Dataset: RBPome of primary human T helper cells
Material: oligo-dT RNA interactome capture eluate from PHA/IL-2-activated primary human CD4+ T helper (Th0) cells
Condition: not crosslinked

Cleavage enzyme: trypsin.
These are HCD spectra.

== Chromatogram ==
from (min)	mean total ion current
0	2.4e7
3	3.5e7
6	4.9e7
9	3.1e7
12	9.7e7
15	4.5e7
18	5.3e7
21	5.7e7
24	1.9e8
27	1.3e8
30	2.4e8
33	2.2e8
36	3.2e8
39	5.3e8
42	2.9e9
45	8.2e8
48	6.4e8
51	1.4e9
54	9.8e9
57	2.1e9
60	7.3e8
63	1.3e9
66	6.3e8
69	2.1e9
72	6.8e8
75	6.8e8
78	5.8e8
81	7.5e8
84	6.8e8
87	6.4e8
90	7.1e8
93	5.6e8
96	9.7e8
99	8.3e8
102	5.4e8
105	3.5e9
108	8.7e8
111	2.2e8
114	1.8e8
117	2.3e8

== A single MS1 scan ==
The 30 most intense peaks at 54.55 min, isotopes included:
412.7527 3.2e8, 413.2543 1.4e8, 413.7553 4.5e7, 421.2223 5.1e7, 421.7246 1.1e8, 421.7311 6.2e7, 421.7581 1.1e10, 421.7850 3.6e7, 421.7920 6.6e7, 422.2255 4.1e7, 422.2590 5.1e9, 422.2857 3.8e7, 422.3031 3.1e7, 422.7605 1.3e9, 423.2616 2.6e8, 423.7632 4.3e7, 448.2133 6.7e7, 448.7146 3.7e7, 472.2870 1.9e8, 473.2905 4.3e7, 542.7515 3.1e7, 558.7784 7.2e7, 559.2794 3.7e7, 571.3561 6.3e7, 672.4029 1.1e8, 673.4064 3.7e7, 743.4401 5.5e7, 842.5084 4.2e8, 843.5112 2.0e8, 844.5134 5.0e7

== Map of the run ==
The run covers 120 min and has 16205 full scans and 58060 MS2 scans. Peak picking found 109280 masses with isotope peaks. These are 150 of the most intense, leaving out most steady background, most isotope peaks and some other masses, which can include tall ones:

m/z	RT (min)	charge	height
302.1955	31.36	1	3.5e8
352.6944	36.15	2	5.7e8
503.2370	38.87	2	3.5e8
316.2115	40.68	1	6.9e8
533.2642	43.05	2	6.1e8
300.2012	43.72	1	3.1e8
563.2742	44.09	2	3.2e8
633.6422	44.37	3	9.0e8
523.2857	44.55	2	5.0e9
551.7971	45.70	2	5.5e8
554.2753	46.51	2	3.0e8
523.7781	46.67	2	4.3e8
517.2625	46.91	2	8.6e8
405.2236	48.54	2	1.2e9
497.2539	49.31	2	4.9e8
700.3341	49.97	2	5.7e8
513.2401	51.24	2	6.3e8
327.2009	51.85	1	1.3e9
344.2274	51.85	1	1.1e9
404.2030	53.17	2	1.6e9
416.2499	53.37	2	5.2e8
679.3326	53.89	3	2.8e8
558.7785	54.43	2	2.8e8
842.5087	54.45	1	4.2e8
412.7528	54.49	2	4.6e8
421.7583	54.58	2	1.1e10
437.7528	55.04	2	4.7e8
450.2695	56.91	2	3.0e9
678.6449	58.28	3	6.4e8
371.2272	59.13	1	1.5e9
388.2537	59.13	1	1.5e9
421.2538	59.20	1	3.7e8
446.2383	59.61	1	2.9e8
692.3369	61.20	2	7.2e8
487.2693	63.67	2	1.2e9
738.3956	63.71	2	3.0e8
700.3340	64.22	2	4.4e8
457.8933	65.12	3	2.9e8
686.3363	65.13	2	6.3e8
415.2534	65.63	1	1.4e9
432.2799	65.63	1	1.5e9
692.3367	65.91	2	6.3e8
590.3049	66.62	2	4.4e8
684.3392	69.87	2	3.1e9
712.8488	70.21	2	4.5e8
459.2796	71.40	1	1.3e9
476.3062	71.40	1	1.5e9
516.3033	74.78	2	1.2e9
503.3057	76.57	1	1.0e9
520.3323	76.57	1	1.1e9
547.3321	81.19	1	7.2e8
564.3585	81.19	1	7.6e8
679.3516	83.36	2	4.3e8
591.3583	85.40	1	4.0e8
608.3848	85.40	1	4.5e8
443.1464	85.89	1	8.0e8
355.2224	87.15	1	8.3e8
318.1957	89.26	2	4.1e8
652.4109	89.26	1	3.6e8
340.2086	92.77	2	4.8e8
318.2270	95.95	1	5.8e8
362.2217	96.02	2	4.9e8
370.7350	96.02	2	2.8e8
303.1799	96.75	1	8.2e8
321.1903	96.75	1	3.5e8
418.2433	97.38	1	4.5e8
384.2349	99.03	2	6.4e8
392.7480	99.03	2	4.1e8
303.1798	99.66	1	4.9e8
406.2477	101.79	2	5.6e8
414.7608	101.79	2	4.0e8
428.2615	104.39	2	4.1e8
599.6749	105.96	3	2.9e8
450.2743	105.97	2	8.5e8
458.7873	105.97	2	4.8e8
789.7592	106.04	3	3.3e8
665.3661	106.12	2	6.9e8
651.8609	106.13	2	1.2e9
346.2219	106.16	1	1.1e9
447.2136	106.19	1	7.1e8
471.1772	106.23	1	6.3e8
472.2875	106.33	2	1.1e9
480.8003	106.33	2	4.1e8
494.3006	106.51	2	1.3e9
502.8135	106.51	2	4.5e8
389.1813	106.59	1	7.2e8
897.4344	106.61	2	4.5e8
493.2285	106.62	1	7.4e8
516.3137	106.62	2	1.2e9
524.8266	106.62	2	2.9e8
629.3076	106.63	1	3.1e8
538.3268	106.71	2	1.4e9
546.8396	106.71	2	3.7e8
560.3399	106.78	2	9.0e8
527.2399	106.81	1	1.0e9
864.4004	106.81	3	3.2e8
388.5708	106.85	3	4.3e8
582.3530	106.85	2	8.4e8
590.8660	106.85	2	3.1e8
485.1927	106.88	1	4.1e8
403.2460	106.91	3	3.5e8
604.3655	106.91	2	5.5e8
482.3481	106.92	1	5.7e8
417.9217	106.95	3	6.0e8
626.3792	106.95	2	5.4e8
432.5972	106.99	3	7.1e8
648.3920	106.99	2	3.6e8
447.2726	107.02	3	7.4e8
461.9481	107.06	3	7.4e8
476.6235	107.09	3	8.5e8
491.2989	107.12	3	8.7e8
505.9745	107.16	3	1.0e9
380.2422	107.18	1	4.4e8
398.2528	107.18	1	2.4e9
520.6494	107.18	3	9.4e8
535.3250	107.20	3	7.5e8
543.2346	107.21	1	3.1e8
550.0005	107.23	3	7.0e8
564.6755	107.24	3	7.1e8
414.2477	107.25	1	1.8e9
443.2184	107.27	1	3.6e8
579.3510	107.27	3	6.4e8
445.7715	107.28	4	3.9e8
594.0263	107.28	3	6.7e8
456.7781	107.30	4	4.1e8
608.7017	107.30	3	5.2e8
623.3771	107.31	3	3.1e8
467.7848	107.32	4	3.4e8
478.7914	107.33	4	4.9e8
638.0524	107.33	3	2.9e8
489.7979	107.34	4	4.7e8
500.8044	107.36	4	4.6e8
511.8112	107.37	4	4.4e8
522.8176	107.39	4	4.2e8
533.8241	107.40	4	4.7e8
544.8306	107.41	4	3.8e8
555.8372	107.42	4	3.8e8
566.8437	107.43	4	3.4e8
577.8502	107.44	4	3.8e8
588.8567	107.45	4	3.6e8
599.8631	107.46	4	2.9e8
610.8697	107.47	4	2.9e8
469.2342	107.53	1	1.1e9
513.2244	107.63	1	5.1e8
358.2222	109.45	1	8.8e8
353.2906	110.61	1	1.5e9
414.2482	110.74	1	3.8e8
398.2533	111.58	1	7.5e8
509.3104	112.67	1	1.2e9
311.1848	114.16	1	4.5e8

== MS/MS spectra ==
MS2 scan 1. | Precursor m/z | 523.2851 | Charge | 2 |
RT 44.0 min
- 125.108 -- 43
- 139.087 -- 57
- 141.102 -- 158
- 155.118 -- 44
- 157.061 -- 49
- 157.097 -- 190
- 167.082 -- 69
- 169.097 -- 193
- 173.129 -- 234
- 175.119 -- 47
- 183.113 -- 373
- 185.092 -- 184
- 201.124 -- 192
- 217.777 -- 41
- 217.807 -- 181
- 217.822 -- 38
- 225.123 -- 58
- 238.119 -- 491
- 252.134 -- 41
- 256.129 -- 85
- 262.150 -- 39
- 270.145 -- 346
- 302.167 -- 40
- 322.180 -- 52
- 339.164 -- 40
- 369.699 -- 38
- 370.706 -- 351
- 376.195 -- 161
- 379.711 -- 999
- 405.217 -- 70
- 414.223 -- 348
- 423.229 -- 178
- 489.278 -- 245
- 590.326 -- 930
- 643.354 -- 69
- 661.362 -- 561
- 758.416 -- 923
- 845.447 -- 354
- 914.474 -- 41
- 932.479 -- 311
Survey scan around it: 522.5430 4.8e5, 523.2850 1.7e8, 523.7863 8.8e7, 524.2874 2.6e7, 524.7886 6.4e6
Matches:
#1 LSSPATLNSR (near certain, 99%)
Source protein: Trypsin (P00761, Sus scrofa), a common contaminant
Peak annotations:
- 125.108 -- 43 (unassigned)
- 139.087 -- 57 (unassigned)
- 141.102 -- 158 (internal PA-CO)
- 155.118 -- 44 (unassigned)
- 157.061 -- 49 (unassigned)
- 157.097 -- 190 (internal SP-CO)
- 167.082 -- 69 (internal SP-H2O)
- 169.097 -- 193 (internal PA)
- 173.129 -- 234 (a2)
- 175.119 -- 47 (y1)
- 183.113 -- 373 (b2-H2O)
- 185.092 -- 184 (internal SP)
- 201.124 -- 192 (b2)
- 217.777 -- 41 (unassigned)
- 217.807 -- 181 (unassigned)
- 217.822 -- 38 (unassigned)
- 225.123 -- 58 (unassigned)
- 238.119 -- 491 (internal SPA-H2O)
- 252.134 -- 41 (unassigned)
- 256.129 -- 85 (internal SPA)
- 262.150 -- 39 (y2)
- 270.145 -- 346 (b3-H2O)
- 302.167 -- 40 (unassigned)
- 322.180 -- 52 (y6-H2O^2)
- 339.164 -- 40 (unassigned)
- 369.699 -- 38 (unassigned)
- 370.706 -- 351 (y7-H2O^2)
- 376.195 -- 161 (y3)
- 379.711 -- 999 (y7^2)
- 405.217 -- 70 (unassigned)
- 414.223 -- 348 (y8-H2O^2)
- 423.229 -- 178 (y8^2)
- 489.278 -- 245 (y4)
- 590.326 -- 930 (y5)
- 643.354 -- 69 (y6-H2O)
- 661.362 -- 561 (y6)
- 758.416 -- 923 (y7)
- 845.447 -- 354 (y8)
- 914.474 -- 41 (y9-H2O)
- 932.479 -- 311 (y9)

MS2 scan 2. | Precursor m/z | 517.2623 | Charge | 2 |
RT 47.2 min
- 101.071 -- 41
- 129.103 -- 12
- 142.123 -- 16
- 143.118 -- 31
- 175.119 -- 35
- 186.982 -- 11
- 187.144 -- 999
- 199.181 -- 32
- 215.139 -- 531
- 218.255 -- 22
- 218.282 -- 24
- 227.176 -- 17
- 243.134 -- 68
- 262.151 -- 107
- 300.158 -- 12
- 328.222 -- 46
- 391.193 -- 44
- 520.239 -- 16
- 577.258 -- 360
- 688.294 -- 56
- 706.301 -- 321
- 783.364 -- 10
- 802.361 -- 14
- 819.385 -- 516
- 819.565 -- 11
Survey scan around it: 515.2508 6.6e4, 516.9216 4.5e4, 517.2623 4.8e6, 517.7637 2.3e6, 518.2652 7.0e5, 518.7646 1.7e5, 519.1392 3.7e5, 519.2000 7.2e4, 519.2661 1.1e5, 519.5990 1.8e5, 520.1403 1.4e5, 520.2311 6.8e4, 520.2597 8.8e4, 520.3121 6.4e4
Matches:
#1 TLLEGEESR (near certain, 99%)
Source protein: Keratin, type II cytoskeletal 1 (KRT1, P04264) (or a close relative), a common contaminant
Peak annotations:
- 101.071 -- 41 (unassigned)
- 129.103 -- 12 (unassigned)
- 142.123 -- 16 (unassigned)
- 143.118 -- 31 (unassigned)
- 175.119 -- 35 (y1)
- 186.982 -- 11 (unassigned)
- 187.144 -- 999 (a2)
- 199.181 -- 32 (internal LL-CO)
- 215.139 -- 531 (b2)
- 218.255 -- 22 (unassigned)
- 218.282 -- 24 (unassigned)
- 227.176 -- 17 (internal LL)
- 243.134 -- 68 (internal LE)
- 262.151 -- 107 (y2)
- 300.158 -- 12 (internal LEG)
- 328.222 -- 46 (b3)
- 391.193 -- 44 (y3)
- 520.239 -- 16 (y4)
- 577.258 -- 360 (y5)
- 688.294 -- 56 (y6-H2O)
- 706.301 -- 321 (y6)
- 783.364 -- 10 (unassigned)
- 802.361 -- 14 (y7-NH3)
- 819.385 -- 516 (y7)
- 819.565 -- 11 (unassigned)

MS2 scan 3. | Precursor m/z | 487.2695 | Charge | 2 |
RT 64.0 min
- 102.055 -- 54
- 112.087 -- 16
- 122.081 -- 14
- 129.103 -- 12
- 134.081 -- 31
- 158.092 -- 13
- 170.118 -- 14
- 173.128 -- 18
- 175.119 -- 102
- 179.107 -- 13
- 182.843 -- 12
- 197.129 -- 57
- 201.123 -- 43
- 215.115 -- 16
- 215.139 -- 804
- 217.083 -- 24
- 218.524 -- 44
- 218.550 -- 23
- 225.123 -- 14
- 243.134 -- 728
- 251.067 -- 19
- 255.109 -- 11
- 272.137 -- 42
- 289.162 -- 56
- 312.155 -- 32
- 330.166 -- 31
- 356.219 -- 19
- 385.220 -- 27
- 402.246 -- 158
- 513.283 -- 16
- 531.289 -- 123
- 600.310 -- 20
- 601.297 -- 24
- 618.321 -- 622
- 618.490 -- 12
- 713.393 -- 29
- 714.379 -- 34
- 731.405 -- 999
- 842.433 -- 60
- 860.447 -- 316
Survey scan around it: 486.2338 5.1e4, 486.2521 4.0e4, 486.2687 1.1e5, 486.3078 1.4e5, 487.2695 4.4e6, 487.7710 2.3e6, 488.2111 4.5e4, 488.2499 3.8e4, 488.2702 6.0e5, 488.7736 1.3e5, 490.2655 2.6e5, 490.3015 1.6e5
Matches:
#1 IEISELNR (near certain, 99%)
Source protein: Keratin, type II cytoskeletal 2 epidermal (KRT2, P35908) (or a close relative), a common contaminant
Peak annotations:
- 102.055 -- 54 (immonium E)
- 112.087 -- 16 (immonium R-NH3)
- 122.081 -- 14 (unassigned)
- 129.103 -- 12 (unassigned)
- 134.081 -- 31 (unassigned)
- 158.092 -- 13 (y1-NH3)
- 170.118 -- 14 (unassigned)
- 173.128 -- 18 (internal IS-CO)
- 175.119 -- 102 (y1)
- 179.107 -- 13 (unassigned)
- 182.843 -- 12 (unassigned)
- 197.129 -- 57 (unassigned)
- 201.123 -- 43 (internal IS)
- 215.115 -- 16 (unassigned)
- 215.139 -- 804 (a2)
- 217.083 -- 24 (internal SE)
- 218.524 -- 44 (unassigned)
- 218.550 -- 23 (unassigned)
- 225.123 -- 14 (b2-H2O)
- 243.134 -- 728 (b2)
- 251.067 -- 19 (unassigned)
- 255.109 -- 11 (unassigned)
- 272.137 -- 42 (y2-NH3)
- 289.162 -- 56 (y2)
- 312.155 -- 32 (internal EIS-H2O)
- 330.166 -- 31 (internal EIS)
- 356.219 -- 19 (b3)
- 385.220 -- 27 (y3-NH3)
- 402.246 -- 158 (y3)
- 513.283 -- 16 (y4-H2O)
- 531.289 -- 123 (y4)
- 600.310 -- 20 (y5-H2O)
- 601.297 -- 24 (y5-NH3)
- 618.321 -- 622 (y5)
- 618.490 -- 12 (unassigned)
- 713.393 -- 29 (y6-H2O)
- 714.379 -- 34 (y6-NH3)
- 731.405 -- 999 (y6)
- 842.433 -- 60 (y7-H2O)
- 860.447 -- 316 (y7)

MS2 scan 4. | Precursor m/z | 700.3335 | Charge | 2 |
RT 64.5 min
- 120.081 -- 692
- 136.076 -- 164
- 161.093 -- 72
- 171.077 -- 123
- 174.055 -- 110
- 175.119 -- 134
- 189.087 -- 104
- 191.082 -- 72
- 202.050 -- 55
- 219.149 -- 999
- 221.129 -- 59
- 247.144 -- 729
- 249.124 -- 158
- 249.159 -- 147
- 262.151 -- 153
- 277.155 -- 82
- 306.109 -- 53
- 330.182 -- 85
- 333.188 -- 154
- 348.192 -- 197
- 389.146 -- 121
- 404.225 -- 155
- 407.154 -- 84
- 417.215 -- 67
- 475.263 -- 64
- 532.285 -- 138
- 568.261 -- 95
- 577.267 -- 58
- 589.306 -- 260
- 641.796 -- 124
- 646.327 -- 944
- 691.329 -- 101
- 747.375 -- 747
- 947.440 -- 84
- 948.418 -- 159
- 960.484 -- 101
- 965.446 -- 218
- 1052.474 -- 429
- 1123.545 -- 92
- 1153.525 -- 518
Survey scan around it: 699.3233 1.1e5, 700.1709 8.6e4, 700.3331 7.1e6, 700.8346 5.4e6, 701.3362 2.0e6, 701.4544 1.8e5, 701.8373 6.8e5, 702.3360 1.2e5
Matches:
#1 VFTSW(diox)TGGGAAASR (very likely, 90%)
Source protein: Protease 1 (P15636, Achromobacter lyticus), a common contaminant
Peak annotations:
- 120.081 -- 692 (immonium F)
- 136.076 -- 164 (unassigned)
- 161.093 -- 72 (internal TS-CO)
- 171.077 -- 123 (internal TS-H2O)
- 174.055 -- 110 (unassigned)
- 175.119 -- 134 (y1)
- 189.087 -- 104 (internal TS)
- 191.082 -- 72 (unassigned)
- 202.050 -- 55 (unassigned)
- 219.149 -- 999 (a2)
- 221.129 -- 59 (internal FT-CO)
- 247.144 -- 729 (b2)
- 249.124 -- 158 (internal FT)
- 249.159 -- 147 (unassigned)
- 262.151 -- 153 (y2)
- 277.155 -- 82 (unassigned)
- 306.109 -- 53 (internal SW(diox))
- 330.182 -- 85 (b3-H2O)
- 333.188 -- 154 (y3)
- 348.192 -- 197 (b3)
- 389.146 -- 121 (internal TSW(diox)-H2O)
- 404.225 -- 155 (y4)
- 407.154 -- 84 (internal TSW(diox))
- 417.215 -- 67 (b4-H2O)
- 475.263 -- 64 (y5)
- 532.285 -- 138 (y6)
- 568.261 -- 95 (y12-H2O^2)
- 577.267 -- 58 (y12^2)
- 589.306 -- 260 (y7)
- 641.796 -- 124 (y13-H2O^2)
- 646.327 -- 944 (y8)
- 691.329 -- 101 (precursor-H2O^2)
- 747.375 -- 747 (y9)
- 947.440 -- 84 (y10-H2O)
- 948.418 -- 159 (y10-NH3)
- 960.484 -- 101 (unassigned)
- 965.446 -- 218 (y10)
- 1052.474 -- 429 (y11)
- 1123.545 -- 92 (unassigned)
- 1153.525 -- 518 (y12)

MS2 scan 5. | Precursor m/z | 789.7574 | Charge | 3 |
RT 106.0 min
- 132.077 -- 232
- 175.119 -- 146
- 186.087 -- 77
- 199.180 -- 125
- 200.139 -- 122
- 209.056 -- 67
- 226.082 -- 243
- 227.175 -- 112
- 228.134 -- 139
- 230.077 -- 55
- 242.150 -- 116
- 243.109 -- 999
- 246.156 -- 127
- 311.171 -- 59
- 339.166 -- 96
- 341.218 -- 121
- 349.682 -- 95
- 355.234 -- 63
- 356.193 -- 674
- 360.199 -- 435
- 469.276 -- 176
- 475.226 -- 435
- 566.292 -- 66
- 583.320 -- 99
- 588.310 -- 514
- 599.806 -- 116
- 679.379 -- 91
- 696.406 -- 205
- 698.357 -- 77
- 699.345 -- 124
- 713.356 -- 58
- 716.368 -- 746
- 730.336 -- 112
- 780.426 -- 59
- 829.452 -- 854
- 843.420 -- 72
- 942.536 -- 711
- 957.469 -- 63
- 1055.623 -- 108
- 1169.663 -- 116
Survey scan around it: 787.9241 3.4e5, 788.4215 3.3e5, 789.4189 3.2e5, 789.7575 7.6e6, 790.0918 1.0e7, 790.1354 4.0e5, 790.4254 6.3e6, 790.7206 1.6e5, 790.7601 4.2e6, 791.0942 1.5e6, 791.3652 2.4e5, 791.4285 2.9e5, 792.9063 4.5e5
Matches:
#1 NQILNLTTDNANILLQIDNAR (near certain, 99%)
Source protein: Keratin, type I cytoskeletal 10 (KRT10, P13645) (or a close relative), a common contaminant
Peak annotations:
- 132.077 -- 232 (unassigned)
- 175.119 -- 146 (y1)
- 186.087 -- 77 (internal NA)
- 199.180 -- 125 (internal IL-CO)
- 200.139 -- 122 (internal LN-CO)
- 209.056 -- 67 (unassigned)
- 226.082 -- 243 (b2-NH3)
- 227.175 -- 112 (internal IL)
- 228.134 -- 139 (internal LN)
- 230.077 -- 55 (internal DN)
- 242.150 -- 116 (internal QI)
- 243.109 -- 999 (b2)
- 246.156 -- 127 (y2)
- 311.171 -- 59 (unassigned)
- 339.166 -- 96 (b3-NH3)
- 341.218 -- 121 (internal ILN)
- 349.682 -- 95 (y6-H2O^2)
- 355.234 -- 63 (internal QIL)
- 356.193 -- 674 (b3)
- 360.199 -- 435 (y3)
- 469.276 -- 176 (b4)
- 475.226 -- 435 (y4)
- 566.292 -- 66 (b5-NH3)
- 583.320 -- 99 (b5)
- 588.310 -- 514 (y5)
- 599.806 -- 116 (unassigned)
- 679.379 -- 91 (b6-NH3)
- 696.406 -- 205 (b6)
- 698.357 -- 77 (y6-H2O)
- 699.345 -- 124 (y6-NH3)
- 713.356 -- 58 (unassigned)
- 716.368 -- 746 (y6)
- 730.336 -- 112 (unassigned)
- 780.426 -- 59 (b7-NH3)
- 829.452 -- 854 (y7)
- 843.420 -- 72 (unassigned)
- 942.536 -- 711 (y8)
- 957.469 -- 63 (unassigned)
- 1055.623 -- 108 (y9)
- 1169.663 -- 116 (y10)

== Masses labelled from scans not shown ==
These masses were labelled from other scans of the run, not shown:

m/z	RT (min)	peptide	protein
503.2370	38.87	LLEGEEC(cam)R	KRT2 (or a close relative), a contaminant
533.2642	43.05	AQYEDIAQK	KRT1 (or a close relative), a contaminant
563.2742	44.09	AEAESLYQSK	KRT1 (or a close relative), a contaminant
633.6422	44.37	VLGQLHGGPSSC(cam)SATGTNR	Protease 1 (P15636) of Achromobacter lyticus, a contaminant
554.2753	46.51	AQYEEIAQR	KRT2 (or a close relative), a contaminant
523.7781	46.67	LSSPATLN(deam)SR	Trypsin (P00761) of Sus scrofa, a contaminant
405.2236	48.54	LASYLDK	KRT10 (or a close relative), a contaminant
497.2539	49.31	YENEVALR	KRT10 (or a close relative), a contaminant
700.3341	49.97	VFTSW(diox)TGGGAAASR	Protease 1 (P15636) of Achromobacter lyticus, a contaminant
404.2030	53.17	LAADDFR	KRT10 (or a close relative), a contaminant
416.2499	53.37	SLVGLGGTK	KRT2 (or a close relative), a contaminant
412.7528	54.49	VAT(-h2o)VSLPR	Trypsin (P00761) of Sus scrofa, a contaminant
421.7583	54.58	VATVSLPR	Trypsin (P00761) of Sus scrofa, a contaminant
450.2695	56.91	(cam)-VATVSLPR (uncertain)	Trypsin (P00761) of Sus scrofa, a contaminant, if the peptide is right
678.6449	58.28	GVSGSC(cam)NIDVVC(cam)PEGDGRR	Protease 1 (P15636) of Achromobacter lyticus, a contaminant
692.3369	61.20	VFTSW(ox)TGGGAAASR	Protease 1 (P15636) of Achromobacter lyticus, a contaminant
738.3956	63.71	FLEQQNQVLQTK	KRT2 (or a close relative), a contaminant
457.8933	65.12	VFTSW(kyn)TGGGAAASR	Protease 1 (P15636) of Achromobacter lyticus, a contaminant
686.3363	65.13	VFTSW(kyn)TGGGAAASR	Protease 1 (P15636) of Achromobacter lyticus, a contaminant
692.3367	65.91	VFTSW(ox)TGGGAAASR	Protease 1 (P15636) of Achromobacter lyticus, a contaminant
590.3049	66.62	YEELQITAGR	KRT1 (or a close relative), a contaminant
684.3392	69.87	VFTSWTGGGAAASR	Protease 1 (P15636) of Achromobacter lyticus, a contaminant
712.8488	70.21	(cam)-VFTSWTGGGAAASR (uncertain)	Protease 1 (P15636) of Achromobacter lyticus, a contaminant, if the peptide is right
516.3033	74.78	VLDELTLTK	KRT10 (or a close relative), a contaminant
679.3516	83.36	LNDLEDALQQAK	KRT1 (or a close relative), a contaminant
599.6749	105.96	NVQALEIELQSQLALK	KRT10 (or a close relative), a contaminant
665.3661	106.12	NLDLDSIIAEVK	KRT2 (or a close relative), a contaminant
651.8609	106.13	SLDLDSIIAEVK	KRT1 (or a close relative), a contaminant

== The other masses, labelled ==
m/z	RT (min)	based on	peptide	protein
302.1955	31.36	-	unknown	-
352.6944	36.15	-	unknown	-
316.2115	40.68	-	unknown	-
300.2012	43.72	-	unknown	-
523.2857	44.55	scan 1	LSSPATLNSR	Trypsin (P00761) of Sus scrofa, a contaminant
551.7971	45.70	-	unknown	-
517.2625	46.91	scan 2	TLLEGEESR	KRT1 (or a close relative), a contaminant
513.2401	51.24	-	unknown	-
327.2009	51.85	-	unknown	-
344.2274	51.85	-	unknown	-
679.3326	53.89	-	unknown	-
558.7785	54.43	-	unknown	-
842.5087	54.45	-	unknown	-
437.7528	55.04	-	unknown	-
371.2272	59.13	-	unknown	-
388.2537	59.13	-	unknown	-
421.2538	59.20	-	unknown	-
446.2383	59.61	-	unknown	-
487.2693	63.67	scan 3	IEISELNR	KRT2 (or a close relative), a contaminant
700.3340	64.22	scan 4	VFTSW(diox)TGGGAAASR	Protease 1 (P15636) of Achromobacter lyticus, a contaminant
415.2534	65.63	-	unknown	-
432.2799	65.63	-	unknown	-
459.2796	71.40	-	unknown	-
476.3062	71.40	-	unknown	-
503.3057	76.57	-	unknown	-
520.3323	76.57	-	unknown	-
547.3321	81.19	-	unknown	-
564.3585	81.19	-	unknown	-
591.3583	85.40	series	probably an ethoxylated polymer, in a series with steps of C2H4O	-
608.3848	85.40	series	probably an ethoxylated polymer, in a series with steps of C2H4O	-
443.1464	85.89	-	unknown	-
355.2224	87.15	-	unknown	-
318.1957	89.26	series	probably an ethoxylated polymer, in a series with steps of C2H4O	-
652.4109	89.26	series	probably an ethoxylated polymer, in a series with steps of C2H4O	-
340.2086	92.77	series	probably an ethoxylated polymer, in a series with steps of C2H4O	-
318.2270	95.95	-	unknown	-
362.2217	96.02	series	probably an ethoxylated polymer, in a series with steps of C2H4O	-
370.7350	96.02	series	probably an ethoxylated polymer, in a series with steps of C2H4O	-
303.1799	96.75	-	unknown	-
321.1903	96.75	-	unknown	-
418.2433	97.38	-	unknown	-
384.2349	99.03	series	probably an ethoxylated polymer, in a series with steps of C2H4O	-
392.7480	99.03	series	probably an ethoxylated polymer, in a series with steps of C2H4O	-
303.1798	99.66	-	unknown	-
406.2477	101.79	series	probably an ethoxylated polymer, in a series with steps of C2H4O	-
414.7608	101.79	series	probably an ethoxylated polymer, in a series with steps of C2H4O	-
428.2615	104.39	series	probably an ethoxylated polymer, in a series with steps of C2H4O	-
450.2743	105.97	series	probably an ethoxylated polymer, in a series with steps of C2H4O	-
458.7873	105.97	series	probably an ethoxylated polymer, in a series with steps of C2H4O	-
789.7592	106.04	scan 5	NQILNLTTDNANILLQIDNAR	KRT10 (or a close relative), a contaminant
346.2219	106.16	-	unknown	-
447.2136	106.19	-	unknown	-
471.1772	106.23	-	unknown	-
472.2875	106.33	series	probably an ethoxylated polymer, in a series with steps of C2H4O	-
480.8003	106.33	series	probably an ethoxylated polymer, in a series with steps of C2H4O	-
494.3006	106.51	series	probably an ethoxylated polymer, in a series with steps of C2H4O	-
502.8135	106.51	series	probably an ethoxylated polymer, in a series with steps of C2H4O	-
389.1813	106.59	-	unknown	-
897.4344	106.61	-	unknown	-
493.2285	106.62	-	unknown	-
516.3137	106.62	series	probably an ethoxylated polymer, in a series with steps of C2H4O	-
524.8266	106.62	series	probably an ethoxylated polymer, in a series with steps of C2H4O	-
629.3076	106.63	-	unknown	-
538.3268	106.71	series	probably an ethoxylated polymer, in a series with steps of C2H4O	-
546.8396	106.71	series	probably an ethoxylated polymer, in a series with steps of C2H4O	-
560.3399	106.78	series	probably an ethoxylated polymer, in a series with steps of C2H4O	-
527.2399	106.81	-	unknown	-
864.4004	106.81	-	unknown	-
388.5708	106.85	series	probably an ethoxylated polymer, in a series with steps of C2H4O	-
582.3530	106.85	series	probably an ethoxylated polymer, in a series with steps of C2H4O	-
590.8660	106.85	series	probably an ethoxylated polymer, in a series with steps of C2H4O	-
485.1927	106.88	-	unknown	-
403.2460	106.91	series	probably an ethoxylated polymer, in a series with steps of C2H4O	-
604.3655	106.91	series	probably an ethoxylated polymer, in a series with steps of C2H4O	-
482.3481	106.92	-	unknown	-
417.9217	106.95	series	probably an ethoxylated polymer, in a series with steps of C2H4O	-
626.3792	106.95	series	probably an ethoxylated polymer, in a series with steps of C2H4O	-
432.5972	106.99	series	probably an ethoxylated polymer, in a series with steps of C2H4O	-
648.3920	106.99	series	probably an ethoxylated polymer, in a series with steps of C2H4O	-
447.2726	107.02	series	probably an ethoxylated polymer, in a series with steps of C2H4O	-
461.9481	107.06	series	probably an ethoxylated polymer, in a series with steps of C2H4O	-
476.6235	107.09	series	probably an ethoxylated polymer, in a series with steps of C2H4O	-
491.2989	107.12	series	probably an ethoxylated polymer, in a series with steps of C2H4O	-
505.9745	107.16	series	probably an ethoxylated polymer, in a series with steps of C2H4O	-
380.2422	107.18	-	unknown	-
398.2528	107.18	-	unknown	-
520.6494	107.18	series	probably an ethoxylated polymer, in a series with steps of C2H4O	-
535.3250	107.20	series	probably an ethoxylated polymer, in a series with steps of C2H4O	-
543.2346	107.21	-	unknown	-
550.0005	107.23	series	probably an ethoxylated polymer, in a series with steps of C2H4O	-
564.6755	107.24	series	probably an ethoxylated polymer, in a series with steps of C2H4O	-
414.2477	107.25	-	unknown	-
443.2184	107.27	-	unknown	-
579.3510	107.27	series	probably an ethoxylated polymer, in a series with steps of C2H4O	-
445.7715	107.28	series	probably an ethoxylated polymer, in a series with steps of C2H4O	-
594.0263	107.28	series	probably an ethoxylated polymer, in a series with steps of C2H4O	-
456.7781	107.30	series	probably an ethoxylated polymer, in a series with steps of C2H4O	-
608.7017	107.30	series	probably an ethoxylated polymer, in a series with steps of C2H4O	-
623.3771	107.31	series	probably an ethoxylated polymer, in a series with steps of C2H4O	-
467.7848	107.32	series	probably an ethoxylated polymer, in a series with steps of C2H4O	-
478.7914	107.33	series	probably an ethoxylated polymer, in a series with steps of C2H4O	-
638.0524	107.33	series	probably an ethoxylated polymer, in a series with steps of C2H4O	-
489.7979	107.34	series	probably an ethoxylated polymer, in a series with steps of C2H4O	-
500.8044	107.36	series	probably an ethoxylated polymer, in a series with steps of C2H4O	-
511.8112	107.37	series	probably an ethoxylated polymer, in a series with steps of C2H4O	-
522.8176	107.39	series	probably an ethoxylated polymer, in a series with steps of C2H4O	-
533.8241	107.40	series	probably an ethoxylated polymer, in a series with steps of C2H4O	-
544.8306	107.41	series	probably an ethoxylated polymer, in a series with steps of C2H4O	-
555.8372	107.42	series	probably an ethoxylated polymer, in a series with steps of C2H4O	-
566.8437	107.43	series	probably an ethoxylated polymer, in a series with steps of C2H4O	-
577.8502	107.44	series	probably an ethoxylated polymer, in a series with steps of C2H4O	-
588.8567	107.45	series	probably an ethoxylated polymer, in a series with steps of C2H4O	-
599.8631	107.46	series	probably an ethoxylated polymer, in a series with steps of C2H4O	-
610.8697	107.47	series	probably an ethoxylated polymer, in a series with steps of C2H4O	-
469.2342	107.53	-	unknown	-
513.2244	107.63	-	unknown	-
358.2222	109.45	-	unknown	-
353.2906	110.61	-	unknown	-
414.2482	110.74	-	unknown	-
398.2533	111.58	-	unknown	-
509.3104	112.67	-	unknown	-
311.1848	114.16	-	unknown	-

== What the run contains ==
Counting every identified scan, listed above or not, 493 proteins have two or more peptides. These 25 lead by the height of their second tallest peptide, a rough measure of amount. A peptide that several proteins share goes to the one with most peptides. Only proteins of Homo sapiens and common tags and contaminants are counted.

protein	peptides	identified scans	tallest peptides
Trypsin (P00761, Sus scrofa), a common contaminant	20	141	1.1e10 5.0e9 1.1e8
Protease 1 (P15636, Achromobacter lyticus), a common contaminant	66	491	3.1e9 1.6e9 9.0e8
Keratin, type I cytoskeletal 10 (KRT10, P13645), a common contaminant	56	172	1.6e9 1.2e9 1.2e9
Keratin, type II cytoskeletal 1 (KRT1, P04264), a common contaminant	45	169	1.2e9 8.6e8 6.1e8
Keratin, type II cytoskeletal 2 epidermal (KRT2, P35908), a common contaminant	58	142	1.2e9 7.0e8 6.9e8
Histone H2B type 1-D (H2BC5, P58876) (or a close relative)	7	13	1.3e8 1.2e8 3.2e7
Keratin, type I cytoskeletal 9 (KRT9, P35527), a common contaminant	27	80	1.7e8 7.8e7 6.6e7
Keratin, type II cytoskeletal 5 (KRT5, P13647), a common contaminant	28	57	4.9e7 4.9e7 4.5e7
Histone H4 (H4C1, P62805)	9	25	1.0e8 4.5e7 2.3e7
Actin, cytoplasmic 2 (ACTG1, P63261)	24	54	9.9e7 4.3e7 2.9e7
Keratin, type I cytoskeletal 14 (KRT14, P02533), a common contaminant	27	37	4.9e7 4.1e7 2.1e7
Filaggrin-2 (FLG2, Q5D862), a common contaminant	16	21	7.9e7 3.5e7 5.3e6
Histone H2A type 1-A (H2AC1, Q96QV6) (or a close relative)	6	14	6.4e7 3.4e7 1.4e7
Dermcidin (DCD, P81605), a common contaminant	2	4	6.3e7 2.6e7
Keratin, type II cytoskeletal 6A (KRT6A, P02538), a common contaminant	17	26	2.8e7 2.4e7 2.4e7
Stress-70 protein, mitochondrial (HSPA9, P38646)	30	49	2.6e7 2.2e7 1.4e7
Albumin (ALB, P02768)	28	40	2.6e7 2.0e7 1.6e7
Histone H1.2 (H1-2, P16403)	9	12	2.4e7 2.0e7 1.2e7
Histone H3.3 (H3-3A, P84243)	5	8	7.5e7 1.8e7 5.9e6
Cofilin-1 (CFL1, P23528)	9	11	2.2e7 1.5e7 4.9e6
Large ribosomal subunit protein eL18 (RPL18, Q07020)	7	9	1.6e7 1.4e7 1.1e7
Keratin, type I cytoskeletal 17 (KRT17, Q04695), a common contaminant	13	16	1.2e7 1.1e7 5.0e6
Elongation factor Tu, mitochondrial (TUFM, P49411)	12	16	2.0e7 9.2e6 4.6e6
Elongation factor 1-alpha 1 (EEF1A1, P68104) (or a close relative)	8	12	1.8e7 9.2e6 3.5e6
Thioredoxin (TXN, P10599)	5	6	1.3e7 9.2e6 2.5e6